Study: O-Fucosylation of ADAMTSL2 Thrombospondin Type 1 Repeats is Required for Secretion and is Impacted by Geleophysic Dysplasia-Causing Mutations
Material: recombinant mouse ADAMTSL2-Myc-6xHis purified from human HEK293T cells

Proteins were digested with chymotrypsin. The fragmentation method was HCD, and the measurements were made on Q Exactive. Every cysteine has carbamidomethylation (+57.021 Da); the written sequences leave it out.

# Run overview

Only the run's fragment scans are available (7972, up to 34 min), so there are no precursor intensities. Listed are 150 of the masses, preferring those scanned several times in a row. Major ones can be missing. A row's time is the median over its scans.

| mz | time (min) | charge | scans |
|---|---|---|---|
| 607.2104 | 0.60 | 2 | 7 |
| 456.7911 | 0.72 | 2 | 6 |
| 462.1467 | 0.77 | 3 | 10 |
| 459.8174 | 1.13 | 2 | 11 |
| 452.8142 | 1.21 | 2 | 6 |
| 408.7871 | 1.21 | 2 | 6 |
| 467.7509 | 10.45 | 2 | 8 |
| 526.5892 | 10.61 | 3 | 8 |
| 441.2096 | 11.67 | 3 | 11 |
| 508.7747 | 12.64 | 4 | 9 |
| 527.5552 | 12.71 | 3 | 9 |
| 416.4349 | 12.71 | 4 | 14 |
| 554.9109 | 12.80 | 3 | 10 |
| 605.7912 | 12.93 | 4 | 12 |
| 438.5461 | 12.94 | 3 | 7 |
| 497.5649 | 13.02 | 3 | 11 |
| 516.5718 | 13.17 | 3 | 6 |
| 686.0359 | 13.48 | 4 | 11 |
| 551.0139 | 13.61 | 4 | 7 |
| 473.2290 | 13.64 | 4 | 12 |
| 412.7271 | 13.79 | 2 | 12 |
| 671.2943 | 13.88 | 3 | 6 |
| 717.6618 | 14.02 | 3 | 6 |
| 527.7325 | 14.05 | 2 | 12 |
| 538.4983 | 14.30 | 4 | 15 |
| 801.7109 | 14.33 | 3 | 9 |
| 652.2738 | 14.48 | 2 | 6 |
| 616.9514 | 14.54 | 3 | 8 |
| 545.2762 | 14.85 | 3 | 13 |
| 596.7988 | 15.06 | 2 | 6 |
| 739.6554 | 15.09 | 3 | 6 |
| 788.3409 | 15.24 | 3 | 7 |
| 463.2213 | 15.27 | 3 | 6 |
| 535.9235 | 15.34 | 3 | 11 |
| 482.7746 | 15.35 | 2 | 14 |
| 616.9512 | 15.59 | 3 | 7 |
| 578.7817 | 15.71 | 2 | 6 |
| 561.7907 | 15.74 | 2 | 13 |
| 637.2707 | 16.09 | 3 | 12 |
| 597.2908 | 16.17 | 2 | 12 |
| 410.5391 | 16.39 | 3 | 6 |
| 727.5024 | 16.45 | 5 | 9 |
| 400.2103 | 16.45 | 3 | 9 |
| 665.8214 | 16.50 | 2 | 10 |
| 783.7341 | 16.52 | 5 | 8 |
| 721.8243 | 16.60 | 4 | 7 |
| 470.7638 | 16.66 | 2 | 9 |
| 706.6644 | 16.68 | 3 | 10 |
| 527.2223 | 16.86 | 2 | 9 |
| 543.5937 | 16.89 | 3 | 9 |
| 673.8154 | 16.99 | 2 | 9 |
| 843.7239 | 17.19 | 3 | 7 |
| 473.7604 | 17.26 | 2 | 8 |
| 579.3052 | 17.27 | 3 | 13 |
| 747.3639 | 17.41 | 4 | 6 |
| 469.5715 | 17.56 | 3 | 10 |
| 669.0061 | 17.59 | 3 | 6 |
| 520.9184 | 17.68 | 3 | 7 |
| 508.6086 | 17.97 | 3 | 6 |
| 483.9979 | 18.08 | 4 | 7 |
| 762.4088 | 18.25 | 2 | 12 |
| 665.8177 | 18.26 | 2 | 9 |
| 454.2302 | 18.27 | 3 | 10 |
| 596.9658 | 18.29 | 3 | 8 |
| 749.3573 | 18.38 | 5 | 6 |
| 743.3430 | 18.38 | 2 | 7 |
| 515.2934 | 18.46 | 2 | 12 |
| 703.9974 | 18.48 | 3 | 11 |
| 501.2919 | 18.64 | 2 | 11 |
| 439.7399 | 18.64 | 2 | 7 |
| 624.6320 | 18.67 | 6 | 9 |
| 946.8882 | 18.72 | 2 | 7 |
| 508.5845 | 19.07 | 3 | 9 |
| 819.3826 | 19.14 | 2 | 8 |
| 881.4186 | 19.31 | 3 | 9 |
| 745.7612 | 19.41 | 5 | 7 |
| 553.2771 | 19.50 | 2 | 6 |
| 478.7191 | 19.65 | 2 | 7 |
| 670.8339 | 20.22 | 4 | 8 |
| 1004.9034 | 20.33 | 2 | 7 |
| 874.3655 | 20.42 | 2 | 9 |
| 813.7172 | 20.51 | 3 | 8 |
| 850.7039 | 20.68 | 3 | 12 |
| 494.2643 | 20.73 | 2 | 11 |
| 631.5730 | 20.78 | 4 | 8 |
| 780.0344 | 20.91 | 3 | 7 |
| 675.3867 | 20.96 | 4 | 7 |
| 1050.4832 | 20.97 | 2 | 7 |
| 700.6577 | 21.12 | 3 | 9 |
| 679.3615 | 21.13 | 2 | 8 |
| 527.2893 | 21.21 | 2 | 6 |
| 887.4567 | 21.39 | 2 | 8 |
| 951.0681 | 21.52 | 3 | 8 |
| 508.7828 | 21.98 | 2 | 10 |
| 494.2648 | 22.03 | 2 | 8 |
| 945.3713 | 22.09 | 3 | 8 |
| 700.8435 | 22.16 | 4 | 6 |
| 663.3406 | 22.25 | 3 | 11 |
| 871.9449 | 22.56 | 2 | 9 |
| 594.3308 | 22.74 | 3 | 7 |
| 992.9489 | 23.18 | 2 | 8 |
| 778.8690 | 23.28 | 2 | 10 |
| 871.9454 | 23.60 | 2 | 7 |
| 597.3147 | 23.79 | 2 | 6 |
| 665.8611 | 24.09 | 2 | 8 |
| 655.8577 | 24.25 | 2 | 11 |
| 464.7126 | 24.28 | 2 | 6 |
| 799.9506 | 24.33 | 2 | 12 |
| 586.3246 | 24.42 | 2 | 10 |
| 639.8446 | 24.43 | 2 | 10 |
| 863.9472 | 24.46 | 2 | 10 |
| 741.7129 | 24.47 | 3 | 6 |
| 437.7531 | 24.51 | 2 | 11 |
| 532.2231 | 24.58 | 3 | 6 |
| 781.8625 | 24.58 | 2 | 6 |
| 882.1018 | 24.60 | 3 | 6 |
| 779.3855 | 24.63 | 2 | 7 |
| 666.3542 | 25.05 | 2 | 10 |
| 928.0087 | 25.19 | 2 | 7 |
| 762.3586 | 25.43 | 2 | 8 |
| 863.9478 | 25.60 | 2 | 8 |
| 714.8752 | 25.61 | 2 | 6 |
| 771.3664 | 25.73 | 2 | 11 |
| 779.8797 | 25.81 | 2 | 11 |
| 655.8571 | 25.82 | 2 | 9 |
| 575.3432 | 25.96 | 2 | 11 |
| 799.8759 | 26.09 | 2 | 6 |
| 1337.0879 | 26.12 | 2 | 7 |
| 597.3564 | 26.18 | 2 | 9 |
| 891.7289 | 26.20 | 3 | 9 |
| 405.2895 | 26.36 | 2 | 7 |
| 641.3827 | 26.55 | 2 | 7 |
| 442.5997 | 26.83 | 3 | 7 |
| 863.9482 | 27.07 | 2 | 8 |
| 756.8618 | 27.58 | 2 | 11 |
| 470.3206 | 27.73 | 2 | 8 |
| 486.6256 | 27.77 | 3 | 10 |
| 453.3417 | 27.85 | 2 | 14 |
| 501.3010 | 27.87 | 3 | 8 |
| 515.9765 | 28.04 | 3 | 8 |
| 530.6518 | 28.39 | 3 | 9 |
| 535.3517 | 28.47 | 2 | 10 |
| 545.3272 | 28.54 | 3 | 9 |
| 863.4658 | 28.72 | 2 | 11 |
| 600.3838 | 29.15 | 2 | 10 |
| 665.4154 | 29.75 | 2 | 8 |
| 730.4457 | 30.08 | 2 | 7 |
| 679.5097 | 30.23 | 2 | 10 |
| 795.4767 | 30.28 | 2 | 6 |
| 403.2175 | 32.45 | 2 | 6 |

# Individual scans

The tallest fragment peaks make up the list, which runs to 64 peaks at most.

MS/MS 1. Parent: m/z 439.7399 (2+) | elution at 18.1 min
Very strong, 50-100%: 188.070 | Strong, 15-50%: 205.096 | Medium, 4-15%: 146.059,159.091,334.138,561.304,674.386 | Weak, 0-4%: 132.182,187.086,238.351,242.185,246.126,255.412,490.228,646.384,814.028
Likeliest peptide: GFLVKEW (prob. 0.99)
Source protein: Neuronal nitric oxide synthase (NOS-I, Q9JJ30)
Marked peaks:
immonium W: 159.091
b2-H2O: 187.086
b2: 205.096
y2: 334.138
y4: 561.304
b6: 674.386

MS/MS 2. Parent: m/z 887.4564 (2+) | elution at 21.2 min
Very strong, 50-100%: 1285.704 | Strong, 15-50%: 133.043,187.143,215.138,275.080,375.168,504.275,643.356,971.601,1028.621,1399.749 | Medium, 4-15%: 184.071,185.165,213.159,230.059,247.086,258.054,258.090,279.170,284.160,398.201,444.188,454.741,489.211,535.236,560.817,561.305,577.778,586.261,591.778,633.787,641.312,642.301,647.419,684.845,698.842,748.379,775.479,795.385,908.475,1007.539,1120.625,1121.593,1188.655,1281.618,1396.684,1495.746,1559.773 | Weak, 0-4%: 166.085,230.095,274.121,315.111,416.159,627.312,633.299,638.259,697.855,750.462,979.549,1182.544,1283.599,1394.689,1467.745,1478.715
Likeliest peptide: TICNPCGPVQRIVIF (prob. 0.99)
Source protein: Heterogeneous nuclear ribonucleoprotein L (Hnrnpl, Q8R081)
Marked peaks:
immonium C(cam): 133.043
y1: 166.085
internal IV-CO: 185.165
a2: 187.143
internal IV: 213.159
b2: 215.138
internal PC-CO: 230.095
internal CN-CO: 247.086
internal PC: 258.090
internal IC: 274.121
internal CN: 275.080
y2: 279.170
internal PCG: 315.111
b3: 375.168
b4: 489.211
b5: 586.261
b11-H2O++: 633.299
b11-NH3++: 633.787
b11++: 642.301
y11++: 643.356
y5: 647.419
b12++: 698.842
b13++: 748.379
y6: 775.479
y8: 971.601
y9: 1028.621
y10: 1188.655
b11: 1283.599
y11: 1285.704
b12: 1396.684
y12: 1399.749
a13: 1467.745
b13-NH3: 1478.715
b13: 1495.746
y13: 1559.773

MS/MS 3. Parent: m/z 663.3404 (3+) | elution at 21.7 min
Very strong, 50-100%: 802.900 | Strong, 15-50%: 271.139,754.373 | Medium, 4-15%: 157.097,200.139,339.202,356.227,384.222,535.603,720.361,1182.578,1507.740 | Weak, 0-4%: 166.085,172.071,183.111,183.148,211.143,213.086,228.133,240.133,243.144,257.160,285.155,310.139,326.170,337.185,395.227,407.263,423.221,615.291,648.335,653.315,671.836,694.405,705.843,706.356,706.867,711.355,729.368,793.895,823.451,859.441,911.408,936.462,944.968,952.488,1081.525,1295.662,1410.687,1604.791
Likeliest peptide: VGNLPPDITEEEMRKLF (prob. 0.99)
Source protein: Non-POU domain-containing octamer-binding protein (Nono, Q99K48)
Marked peaks:
b2: 157.097
y1: 166.085
internal GN: 172.071
internal LP-CO: 183.148
internal NL-CO: 200.139
internal LP: 211.143
internal PD: 213.086
internal NL: 228.133
a3: 243.144
b3: 271.139
internal GNL: 285.155
internal PPD: 310.139
internal PDI: 326.170
a4: 356.227
b4: 384.222
y3: 407.263
internal LPPD: 423.221
y10++: 648.335
internal PPDITE: 653.315
y5: 694.405
y11++: 705.843
y12++: 754.373
y13-H2O++: 793.895
y13++: 802.900
y6: 823.451
y14++: 859.441
y16-NH3++: 936.462
y16++: 944.968
y7: 952.488
y8: 1081.525
y9: 1182.578
y10: 1295.662
y11: 1410.687
y12: 1507.740
y13: 1604.791

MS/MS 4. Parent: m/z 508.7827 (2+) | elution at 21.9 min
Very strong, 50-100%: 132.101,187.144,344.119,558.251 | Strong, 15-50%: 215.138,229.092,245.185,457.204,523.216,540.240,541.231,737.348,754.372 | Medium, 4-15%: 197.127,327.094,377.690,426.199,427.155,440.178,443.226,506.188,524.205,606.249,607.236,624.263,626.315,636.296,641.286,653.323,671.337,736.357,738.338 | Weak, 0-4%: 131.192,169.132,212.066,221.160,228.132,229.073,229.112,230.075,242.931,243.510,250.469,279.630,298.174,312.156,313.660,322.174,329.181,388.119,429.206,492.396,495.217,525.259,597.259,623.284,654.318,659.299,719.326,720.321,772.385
Likeliest peptide: TINNDITLL (prob. 0.99)
Source protein: Chymotrypsinogen A (P00766, Bos taurus), a common contaminant
Marked peaks:
y1: 132.101
a2: 187.144
b2-H2O: 197.127
b2: 215.138
internal IN: 228.132
internal NN: 229.092
internal ND: 230.075
y2: 245.185
b3-NH3: 312.156
b3: 329.181
internal NND: 344.119
b4-NH3: 426.199
b4: 443.226
internal INND: 457.204
b5-H2O: 540.240
b5: 558.251
b6-H2O: 653.323
b6: 671.337
b7-H2O: 754.372
b7: 772.385

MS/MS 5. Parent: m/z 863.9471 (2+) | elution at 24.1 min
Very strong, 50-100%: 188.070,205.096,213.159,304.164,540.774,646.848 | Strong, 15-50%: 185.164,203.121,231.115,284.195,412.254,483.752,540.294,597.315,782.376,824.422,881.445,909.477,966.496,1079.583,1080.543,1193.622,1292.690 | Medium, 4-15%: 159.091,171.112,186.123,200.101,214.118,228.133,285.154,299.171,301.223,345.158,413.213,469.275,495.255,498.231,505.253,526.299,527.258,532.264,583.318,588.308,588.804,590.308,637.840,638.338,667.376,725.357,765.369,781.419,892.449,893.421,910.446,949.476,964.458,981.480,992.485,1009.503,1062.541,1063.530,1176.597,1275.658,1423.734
Likeliest peptide: IVAQGPTNQGLNVMVW (prob. 0.99)
Source protein: ADAMTS-like protein 2 (Adamtsl2, Q7TSK7)
Marked peaks:
immonium W: 159.091
internal VA: 171.112
a2: 185.164
internal NV-CO: 186.123
internal AQ: 200.101
internal VM-CO: 203.121
y1: 205.096
b2: 213.159
internal NV: 214.118
internal LN: 228.133
internal VM: 231.115
b3: 284.195
internal GLN: 285.154
internal VAQ: 299.171
y2: 304.164
internal NVM: 345.158
b4: 412.254
internal NQGL: 413.213
b5: 469.275
internal PTNQG: 498.231
b7: 667.376
b8: 781.419
b9-NH3: 892.449
b9: 909.477
b10-NH3: 949.476
b10: 966.496
b11: 1079.583
b12-NH3: 1176.597
b12: 1193.622
b13-NH3: 1275.658
b13: 1292.690
b14: 1423.734

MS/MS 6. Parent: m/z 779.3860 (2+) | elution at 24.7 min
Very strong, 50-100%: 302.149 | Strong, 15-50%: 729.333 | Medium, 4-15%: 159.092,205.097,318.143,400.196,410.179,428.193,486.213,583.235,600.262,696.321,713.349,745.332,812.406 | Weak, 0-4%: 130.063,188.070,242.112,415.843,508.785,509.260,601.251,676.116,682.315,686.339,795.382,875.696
Likeliest peptide: VTGDFVLPSGPWPW (prob. 0.55)
Source protein: Putative protein MSS51 homolog, mitochondrial (Mss51, Q9D5Z5), if the peptide is right
Marked peaks:
immonium W: 159.092
y1: 205.097
internal PSG: 242.112
y2: 302.149
internal SGPW: 428.193
y6: 729.333

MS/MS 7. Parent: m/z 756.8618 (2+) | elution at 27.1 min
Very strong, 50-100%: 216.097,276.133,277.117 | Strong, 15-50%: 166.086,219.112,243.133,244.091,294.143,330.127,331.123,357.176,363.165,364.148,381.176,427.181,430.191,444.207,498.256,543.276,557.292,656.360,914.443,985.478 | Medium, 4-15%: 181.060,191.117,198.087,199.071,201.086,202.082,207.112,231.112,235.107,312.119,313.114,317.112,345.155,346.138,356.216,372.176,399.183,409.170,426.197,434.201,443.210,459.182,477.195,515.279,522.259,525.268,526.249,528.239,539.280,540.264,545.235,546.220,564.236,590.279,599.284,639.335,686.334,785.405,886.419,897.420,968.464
Likeliest peptide: VSNELLEEAFSQF (prob. 0.99)
Source protein: Splicing factor, proline- and glutamine-rich (Sfpq, Q8VIJ6)
Marked peaks:
y1: 166.086
y2-H2O: 276.133
y2-NH3: 277.117
y2: 294.143
internal EEA-H2O: 312.119
internal SNE-H2O: 313.114
internal EEA: 330.127
internal SNE: 331.123
internal ELL: 356.216
internal NEL: 357.176
y3-H2O: 363.165
y3-NH3: 364.148
internal LEE: 372.176
y3: 381.176
b4: 430.191
internal AFSQ: 434.201
internal LEEA: 443.210
internal SNEL: 444.207
internal EEAF: 477.195
a5: 515.279
b5-H2O: 525.268
b5-NH3: 526.249
y4: 528.239
b5: 543.276
y5: 599.284
b6-NH3: 639.335
b6: 656.360
b7: 785.405
b8-NH3: 897.420
b8: 914.443
b9-NH3: 968.464
b9: 985.478

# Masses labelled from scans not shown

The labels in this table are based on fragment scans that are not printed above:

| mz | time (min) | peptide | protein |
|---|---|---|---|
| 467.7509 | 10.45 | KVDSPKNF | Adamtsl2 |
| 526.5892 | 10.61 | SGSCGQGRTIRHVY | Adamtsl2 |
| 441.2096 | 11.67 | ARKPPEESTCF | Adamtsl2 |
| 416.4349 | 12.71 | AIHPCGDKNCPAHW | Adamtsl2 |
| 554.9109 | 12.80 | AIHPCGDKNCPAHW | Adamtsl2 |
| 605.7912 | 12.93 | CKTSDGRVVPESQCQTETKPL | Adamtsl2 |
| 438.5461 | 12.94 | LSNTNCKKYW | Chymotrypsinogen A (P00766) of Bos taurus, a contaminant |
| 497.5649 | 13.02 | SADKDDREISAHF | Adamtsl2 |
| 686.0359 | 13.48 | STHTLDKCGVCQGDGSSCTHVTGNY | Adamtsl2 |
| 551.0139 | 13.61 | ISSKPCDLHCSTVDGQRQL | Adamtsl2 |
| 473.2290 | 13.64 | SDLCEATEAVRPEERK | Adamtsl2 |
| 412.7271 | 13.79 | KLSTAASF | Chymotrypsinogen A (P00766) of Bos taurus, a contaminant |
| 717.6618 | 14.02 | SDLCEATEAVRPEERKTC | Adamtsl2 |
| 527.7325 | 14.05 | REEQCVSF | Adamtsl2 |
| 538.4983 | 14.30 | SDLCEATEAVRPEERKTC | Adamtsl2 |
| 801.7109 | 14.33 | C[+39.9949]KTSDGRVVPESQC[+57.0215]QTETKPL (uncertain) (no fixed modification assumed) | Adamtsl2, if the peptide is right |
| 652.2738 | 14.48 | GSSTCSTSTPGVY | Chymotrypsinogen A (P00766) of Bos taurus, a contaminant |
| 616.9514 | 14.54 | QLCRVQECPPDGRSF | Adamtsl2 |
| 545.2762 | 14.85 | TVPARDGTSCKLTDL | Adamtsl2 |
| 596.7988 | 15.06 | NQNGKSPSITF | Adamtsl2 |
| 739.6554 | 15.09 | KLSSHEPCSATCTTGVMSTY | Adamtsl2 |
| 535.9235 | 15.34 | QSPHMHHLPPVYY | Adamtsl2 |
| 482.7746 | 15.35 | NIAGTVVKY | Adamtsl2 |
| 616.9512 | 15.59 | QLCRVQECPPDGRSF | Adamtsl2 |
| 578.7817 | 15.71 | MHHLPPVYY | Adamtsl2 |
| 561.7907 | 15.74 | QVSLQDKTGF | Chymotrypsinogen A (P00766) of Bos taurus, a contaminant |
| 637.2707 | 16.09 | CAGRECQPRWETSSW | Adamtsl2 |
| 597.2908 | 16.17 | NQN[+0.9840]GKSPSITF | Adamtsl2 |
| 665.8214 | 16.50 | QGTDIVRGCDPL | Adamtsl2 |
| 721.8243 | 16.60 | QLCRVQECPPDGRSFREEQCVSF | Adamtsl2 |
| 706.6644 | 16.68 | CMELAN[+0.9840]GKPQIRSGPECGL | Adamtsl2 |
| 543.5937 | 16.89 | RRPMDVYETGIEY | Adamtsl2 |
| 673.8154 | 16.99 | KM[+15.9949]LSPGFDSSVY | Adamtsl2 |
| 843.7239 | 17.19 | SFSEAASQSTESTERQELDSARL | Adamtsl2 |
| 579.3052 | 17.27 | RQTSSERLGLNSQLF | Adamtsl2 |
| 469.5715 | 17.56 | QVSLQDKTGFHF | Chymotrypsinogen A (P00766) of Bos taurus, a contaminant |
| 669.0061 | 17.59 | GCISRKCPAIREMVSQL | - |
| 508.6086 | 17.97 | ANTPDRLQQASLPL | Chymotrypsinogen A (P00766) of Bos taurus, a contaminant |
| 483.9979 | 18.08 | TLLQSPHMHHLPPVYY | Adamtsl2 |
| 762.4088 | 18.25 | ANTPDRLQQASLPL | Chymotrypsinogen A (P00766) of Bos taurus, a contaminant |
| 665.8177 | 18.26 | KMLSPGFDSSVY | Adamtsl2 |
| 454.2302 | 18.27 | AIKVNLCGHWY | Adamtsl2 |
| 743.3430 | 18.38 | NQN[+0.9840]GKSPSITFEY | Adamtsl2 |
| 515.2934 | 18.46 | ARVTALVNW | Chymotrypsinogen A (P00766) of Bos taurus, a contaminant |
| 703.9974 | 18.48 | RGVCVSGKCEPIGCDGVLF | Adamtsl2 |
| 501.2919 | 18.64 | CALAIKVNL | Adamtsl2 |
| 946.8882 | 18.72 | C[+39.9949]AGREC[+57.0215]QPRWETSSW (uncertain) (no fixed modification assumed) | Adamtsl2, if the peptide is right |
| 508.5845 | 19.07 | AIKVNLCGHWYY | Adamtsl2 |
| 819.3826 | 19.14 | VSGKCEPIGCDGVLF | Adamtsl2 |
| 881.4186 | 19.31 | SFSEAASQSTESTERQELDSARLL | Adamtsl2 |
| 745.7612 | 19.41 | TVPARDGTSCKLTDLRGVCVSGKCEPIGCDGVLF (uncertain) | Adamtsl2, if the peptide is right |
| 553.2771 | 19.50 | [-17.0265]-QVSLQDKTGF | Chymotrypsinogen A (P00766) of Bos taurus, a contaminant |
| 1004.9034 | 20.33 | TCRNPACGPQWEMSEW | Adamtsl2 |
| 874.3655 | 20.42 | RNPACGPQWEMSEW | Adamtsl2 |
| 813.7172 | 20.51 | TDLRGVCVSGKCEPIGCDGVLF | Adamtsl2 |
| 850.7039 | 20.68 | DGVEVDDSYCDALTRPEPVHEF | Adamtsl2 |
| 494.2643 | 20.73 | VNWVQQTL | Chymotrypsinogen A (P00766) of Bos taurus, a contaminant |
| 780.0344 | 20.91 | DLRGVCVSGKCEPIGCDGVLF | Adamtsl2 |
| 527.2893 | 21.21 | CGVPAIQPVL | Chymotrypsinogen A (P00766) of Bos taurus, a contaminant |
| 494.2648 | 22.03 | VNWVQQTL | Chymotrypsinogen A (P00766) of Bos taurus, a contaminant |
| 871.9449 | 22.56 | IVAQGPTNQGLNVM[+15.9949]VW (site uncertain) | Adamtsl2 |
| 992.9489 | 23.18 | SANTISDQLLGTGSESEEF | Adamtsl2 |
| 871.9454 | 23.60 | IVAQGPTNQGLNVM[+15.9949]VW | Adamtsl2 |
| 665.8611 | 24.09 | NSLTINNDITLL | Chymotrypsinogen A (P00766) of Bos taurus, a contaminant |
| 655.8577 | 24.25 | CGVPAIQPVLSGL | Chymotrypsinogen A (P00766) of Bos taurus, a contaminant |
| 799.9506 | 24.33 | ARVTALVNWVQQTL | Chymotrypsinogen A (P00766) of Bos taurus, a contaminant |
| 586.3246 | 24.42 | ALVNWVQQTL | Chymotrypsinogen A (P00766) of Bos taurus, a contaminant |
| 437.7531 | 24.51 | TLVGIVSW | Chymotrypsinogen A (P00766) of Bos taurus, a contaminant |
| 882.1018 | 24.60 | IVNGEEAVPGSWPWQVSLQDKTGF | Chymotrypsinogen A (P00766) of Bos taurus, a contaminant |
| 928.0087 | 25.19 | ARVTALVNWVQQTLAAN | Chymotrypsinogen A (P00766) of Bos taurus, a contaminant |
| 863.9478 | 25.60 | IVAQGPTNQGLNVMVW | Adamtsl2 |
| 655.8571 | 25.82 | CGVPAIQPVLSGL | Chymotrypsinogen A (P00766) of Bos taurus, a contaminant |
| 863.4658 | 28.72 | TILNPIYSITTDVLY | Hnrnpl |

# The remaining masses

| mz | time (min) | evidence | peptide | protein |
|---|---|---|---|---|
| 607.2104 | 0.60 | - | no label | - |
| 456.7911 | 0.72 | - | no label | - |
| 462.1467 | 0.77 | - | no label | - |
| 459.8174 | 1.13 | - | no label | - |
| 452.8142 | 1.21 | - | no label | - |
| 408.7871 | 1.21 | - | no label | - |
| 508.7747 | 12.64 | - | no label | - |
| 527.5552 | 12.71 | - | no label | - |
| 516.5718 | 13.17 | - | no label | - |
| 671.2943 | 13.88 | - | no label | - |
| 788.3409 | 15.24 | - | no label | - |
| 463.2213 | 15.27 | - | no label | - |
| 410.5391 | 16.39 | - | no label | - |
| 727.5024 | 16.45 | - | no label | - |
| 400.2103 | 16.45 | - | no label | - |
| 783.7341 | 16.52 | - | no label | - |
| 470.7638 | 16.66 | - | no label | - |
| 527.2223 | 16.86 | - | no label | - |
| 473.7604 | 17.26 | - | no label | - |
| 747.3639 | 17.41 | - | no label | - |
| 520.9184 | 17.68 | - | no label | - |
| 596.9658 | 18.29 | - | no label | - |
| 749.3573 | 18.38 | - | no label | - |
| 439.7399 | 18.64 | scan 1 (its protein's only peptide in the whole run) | GFLVKEW | NOS-I (rests on one peptide) |
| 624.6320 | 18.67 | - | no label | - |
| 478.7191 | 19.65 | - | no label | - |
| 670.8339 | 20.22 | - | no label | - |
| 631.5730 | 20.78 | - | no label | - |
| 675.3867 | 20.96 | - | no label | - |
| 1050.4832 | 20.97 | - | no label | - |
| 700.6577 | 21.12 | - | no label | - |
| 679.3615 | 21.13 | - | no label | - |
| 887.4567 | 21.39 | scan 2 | TICNPCGPVQRIVIF | Hnrnpl |
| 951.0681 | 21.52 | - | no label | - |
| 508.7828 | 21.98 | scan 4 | TINNDITLL | Chymotrypsinogen A (P00766) of Bos taurus, a contaminant |
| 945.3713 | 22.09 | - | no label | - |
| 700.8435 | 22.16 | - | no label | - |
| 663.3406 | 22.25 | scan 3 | VGNLPPDITEEEMRKLF | Nono |
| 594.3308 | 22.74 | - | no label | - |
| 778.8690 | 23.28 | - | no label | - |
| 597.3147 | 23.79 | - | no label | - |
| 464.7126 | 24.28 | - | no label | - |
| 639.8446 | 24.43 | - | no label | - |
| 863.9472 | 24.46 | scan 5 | IVAQGPTNQGLNVMVW | Adamtsl2 |
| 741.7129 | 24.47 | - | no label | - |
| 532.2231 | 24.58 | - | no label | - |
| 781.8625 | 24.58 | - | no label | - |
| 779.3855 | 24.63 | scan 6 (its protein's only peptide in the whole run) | VTGDFVLPSGPWPW (uncertain) | Mss51, if the peptide is right (rests on one peptide) |
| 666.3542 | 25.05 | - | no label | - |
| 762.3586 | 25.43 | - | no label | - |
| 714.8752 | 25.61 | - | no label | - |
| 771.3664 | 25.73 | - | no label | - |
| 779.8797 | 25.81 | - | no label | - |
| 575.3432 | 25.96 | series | likely an ethoxylated polymer, one of a series with steps of C2H4O | - |
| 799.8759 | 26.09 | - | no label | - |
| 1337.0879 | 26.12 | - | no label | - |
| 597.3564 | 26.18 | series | likely an ethoxylated polymer, one of a series with steps of C2H4O | - |
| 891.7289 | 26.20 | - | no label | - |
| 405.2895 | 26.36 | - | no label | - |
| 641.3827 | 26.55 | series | likely an ethoxylated polymer, one of a series with steps of C2H4O | - |
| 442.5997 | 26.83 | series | likely an ethoxylated polymer, one of a series with steps of C2H4O | - |
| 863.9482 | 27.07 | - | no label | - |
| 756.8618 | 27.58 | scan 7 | VSNELLEEAFSQF | Sfpq |
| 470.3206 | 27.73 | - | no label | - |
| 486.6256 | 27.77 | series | likely an ethoxylated polymer, one of a series with steps of C2H4O | - |
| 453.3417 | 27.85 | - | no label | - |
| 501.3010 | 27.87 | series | likely an ethoxylated polymer, one of a series with steps of C2H4O | - |
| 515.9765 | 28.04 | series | likely an ethoxylated polymer, one of a series with steps of C2H4O | - |
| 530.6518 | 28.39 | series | likely an ethoxylated polymer, one of a series with steps of C2H4O | - |
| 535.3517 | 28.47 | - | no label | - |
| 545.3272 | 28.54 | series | likely an ethoxylated polymer, one of a series with steps of C2H4O | - |
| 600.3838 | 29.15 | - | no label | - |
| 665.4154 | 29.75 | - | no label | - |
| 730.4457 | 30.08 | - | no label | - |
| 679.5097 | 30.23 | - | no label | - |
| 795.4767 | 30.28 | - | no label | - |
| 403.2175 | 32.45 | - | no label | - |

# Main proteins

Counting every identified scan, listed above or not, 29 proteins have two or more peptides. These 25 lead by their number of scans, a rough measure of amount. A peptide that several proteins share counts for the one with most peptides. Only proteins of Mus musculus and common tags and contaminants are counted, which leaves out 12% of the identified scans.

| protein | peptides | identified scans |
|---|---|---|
| ADAMTS-like protein 2 (Adamtsl2, Q7TSK7) | 75 | 454 |
| Chymotrypsinogen A (P00766, Bos taurus), a common contaminant | 33 | 221 |
| Non-POU domain-containing octamer-binding protein (Nono, Q99K48) | 11 | 43 |
| Splicing factor, proline- and glutamine-rich (Sfpq, Q8VIJ6) | 12 | 29 |
| Heterogeneous nuclear ribonucleoprotein L (Hnrnpl, Q8R081) | 7 | 24 |
| Elongation factor 2 (Eef2, P58252) | 10 | 14 |
| Splicing factor 3B subunit 3 (Sf3b3, Q921M3) | 9 | 14 |
| Splicing factor 3B subunit 1 (Sf3b1, Q99NB9) | 11 | 12 |
| Tubulin alpha-1B chain (Tuba1b, P05213) (or a close relative) | 8 | 10 |
| Elongation factor 1-alpha 1 (Eef1a1, P10126) | 5 | 9 |
| Tubulin beta-5 chain (Tubb5, P99024) | 5 | 7 |
| Splicing factor 3A subunit 1 (Sf3a1, Q8K4Z5) | 4 | 7 |
| Alpha-2-macroglobulin (A2M, Q7SIH1, Bos taurus), a common contaminant | 4 | 7 |
| Splicing factor 3A subunit 3 (Sf3a3, Q9D554) | 3 | 6 |
| Actin, cytoplasmic 2 (Actg1, P63260) (or a close relative) | 5 | 5 |
| Paraspeckle component 1 (Pspc1, Q8R326) | 4 | 5 |
| ATP-dependent RNA helicase DHX15 (Dhx15, O35286) | 3 | 5 |
| Splicing factor 3B subunit 2 (Sf3b2, Q3UJB0) | 3 | 5 |
| Albumin (ALB, P02769, Bos taurus), a common contaminant | 3 | 5 |
| Hemopexin (Hpx, Q91X72) | 2 | 5 |
| Calsyntenin-3 (Clstn3, Q99JH7) | 4 | 4 |
| Splicing factor 3B subunit 6 (Sf3b6, P59708) | 3 | 4 |
| GTP-binding nuclear protein Ran (Ran, P62827) | 2 | 3 |
| Mothers against decapentaplegic homolog 4 (Smad4, P97471) | 2 | 3 |
| Cytosolic purine 5'-nucleotidase (Nt5c2, Q3V1L4) | 2 | 3 |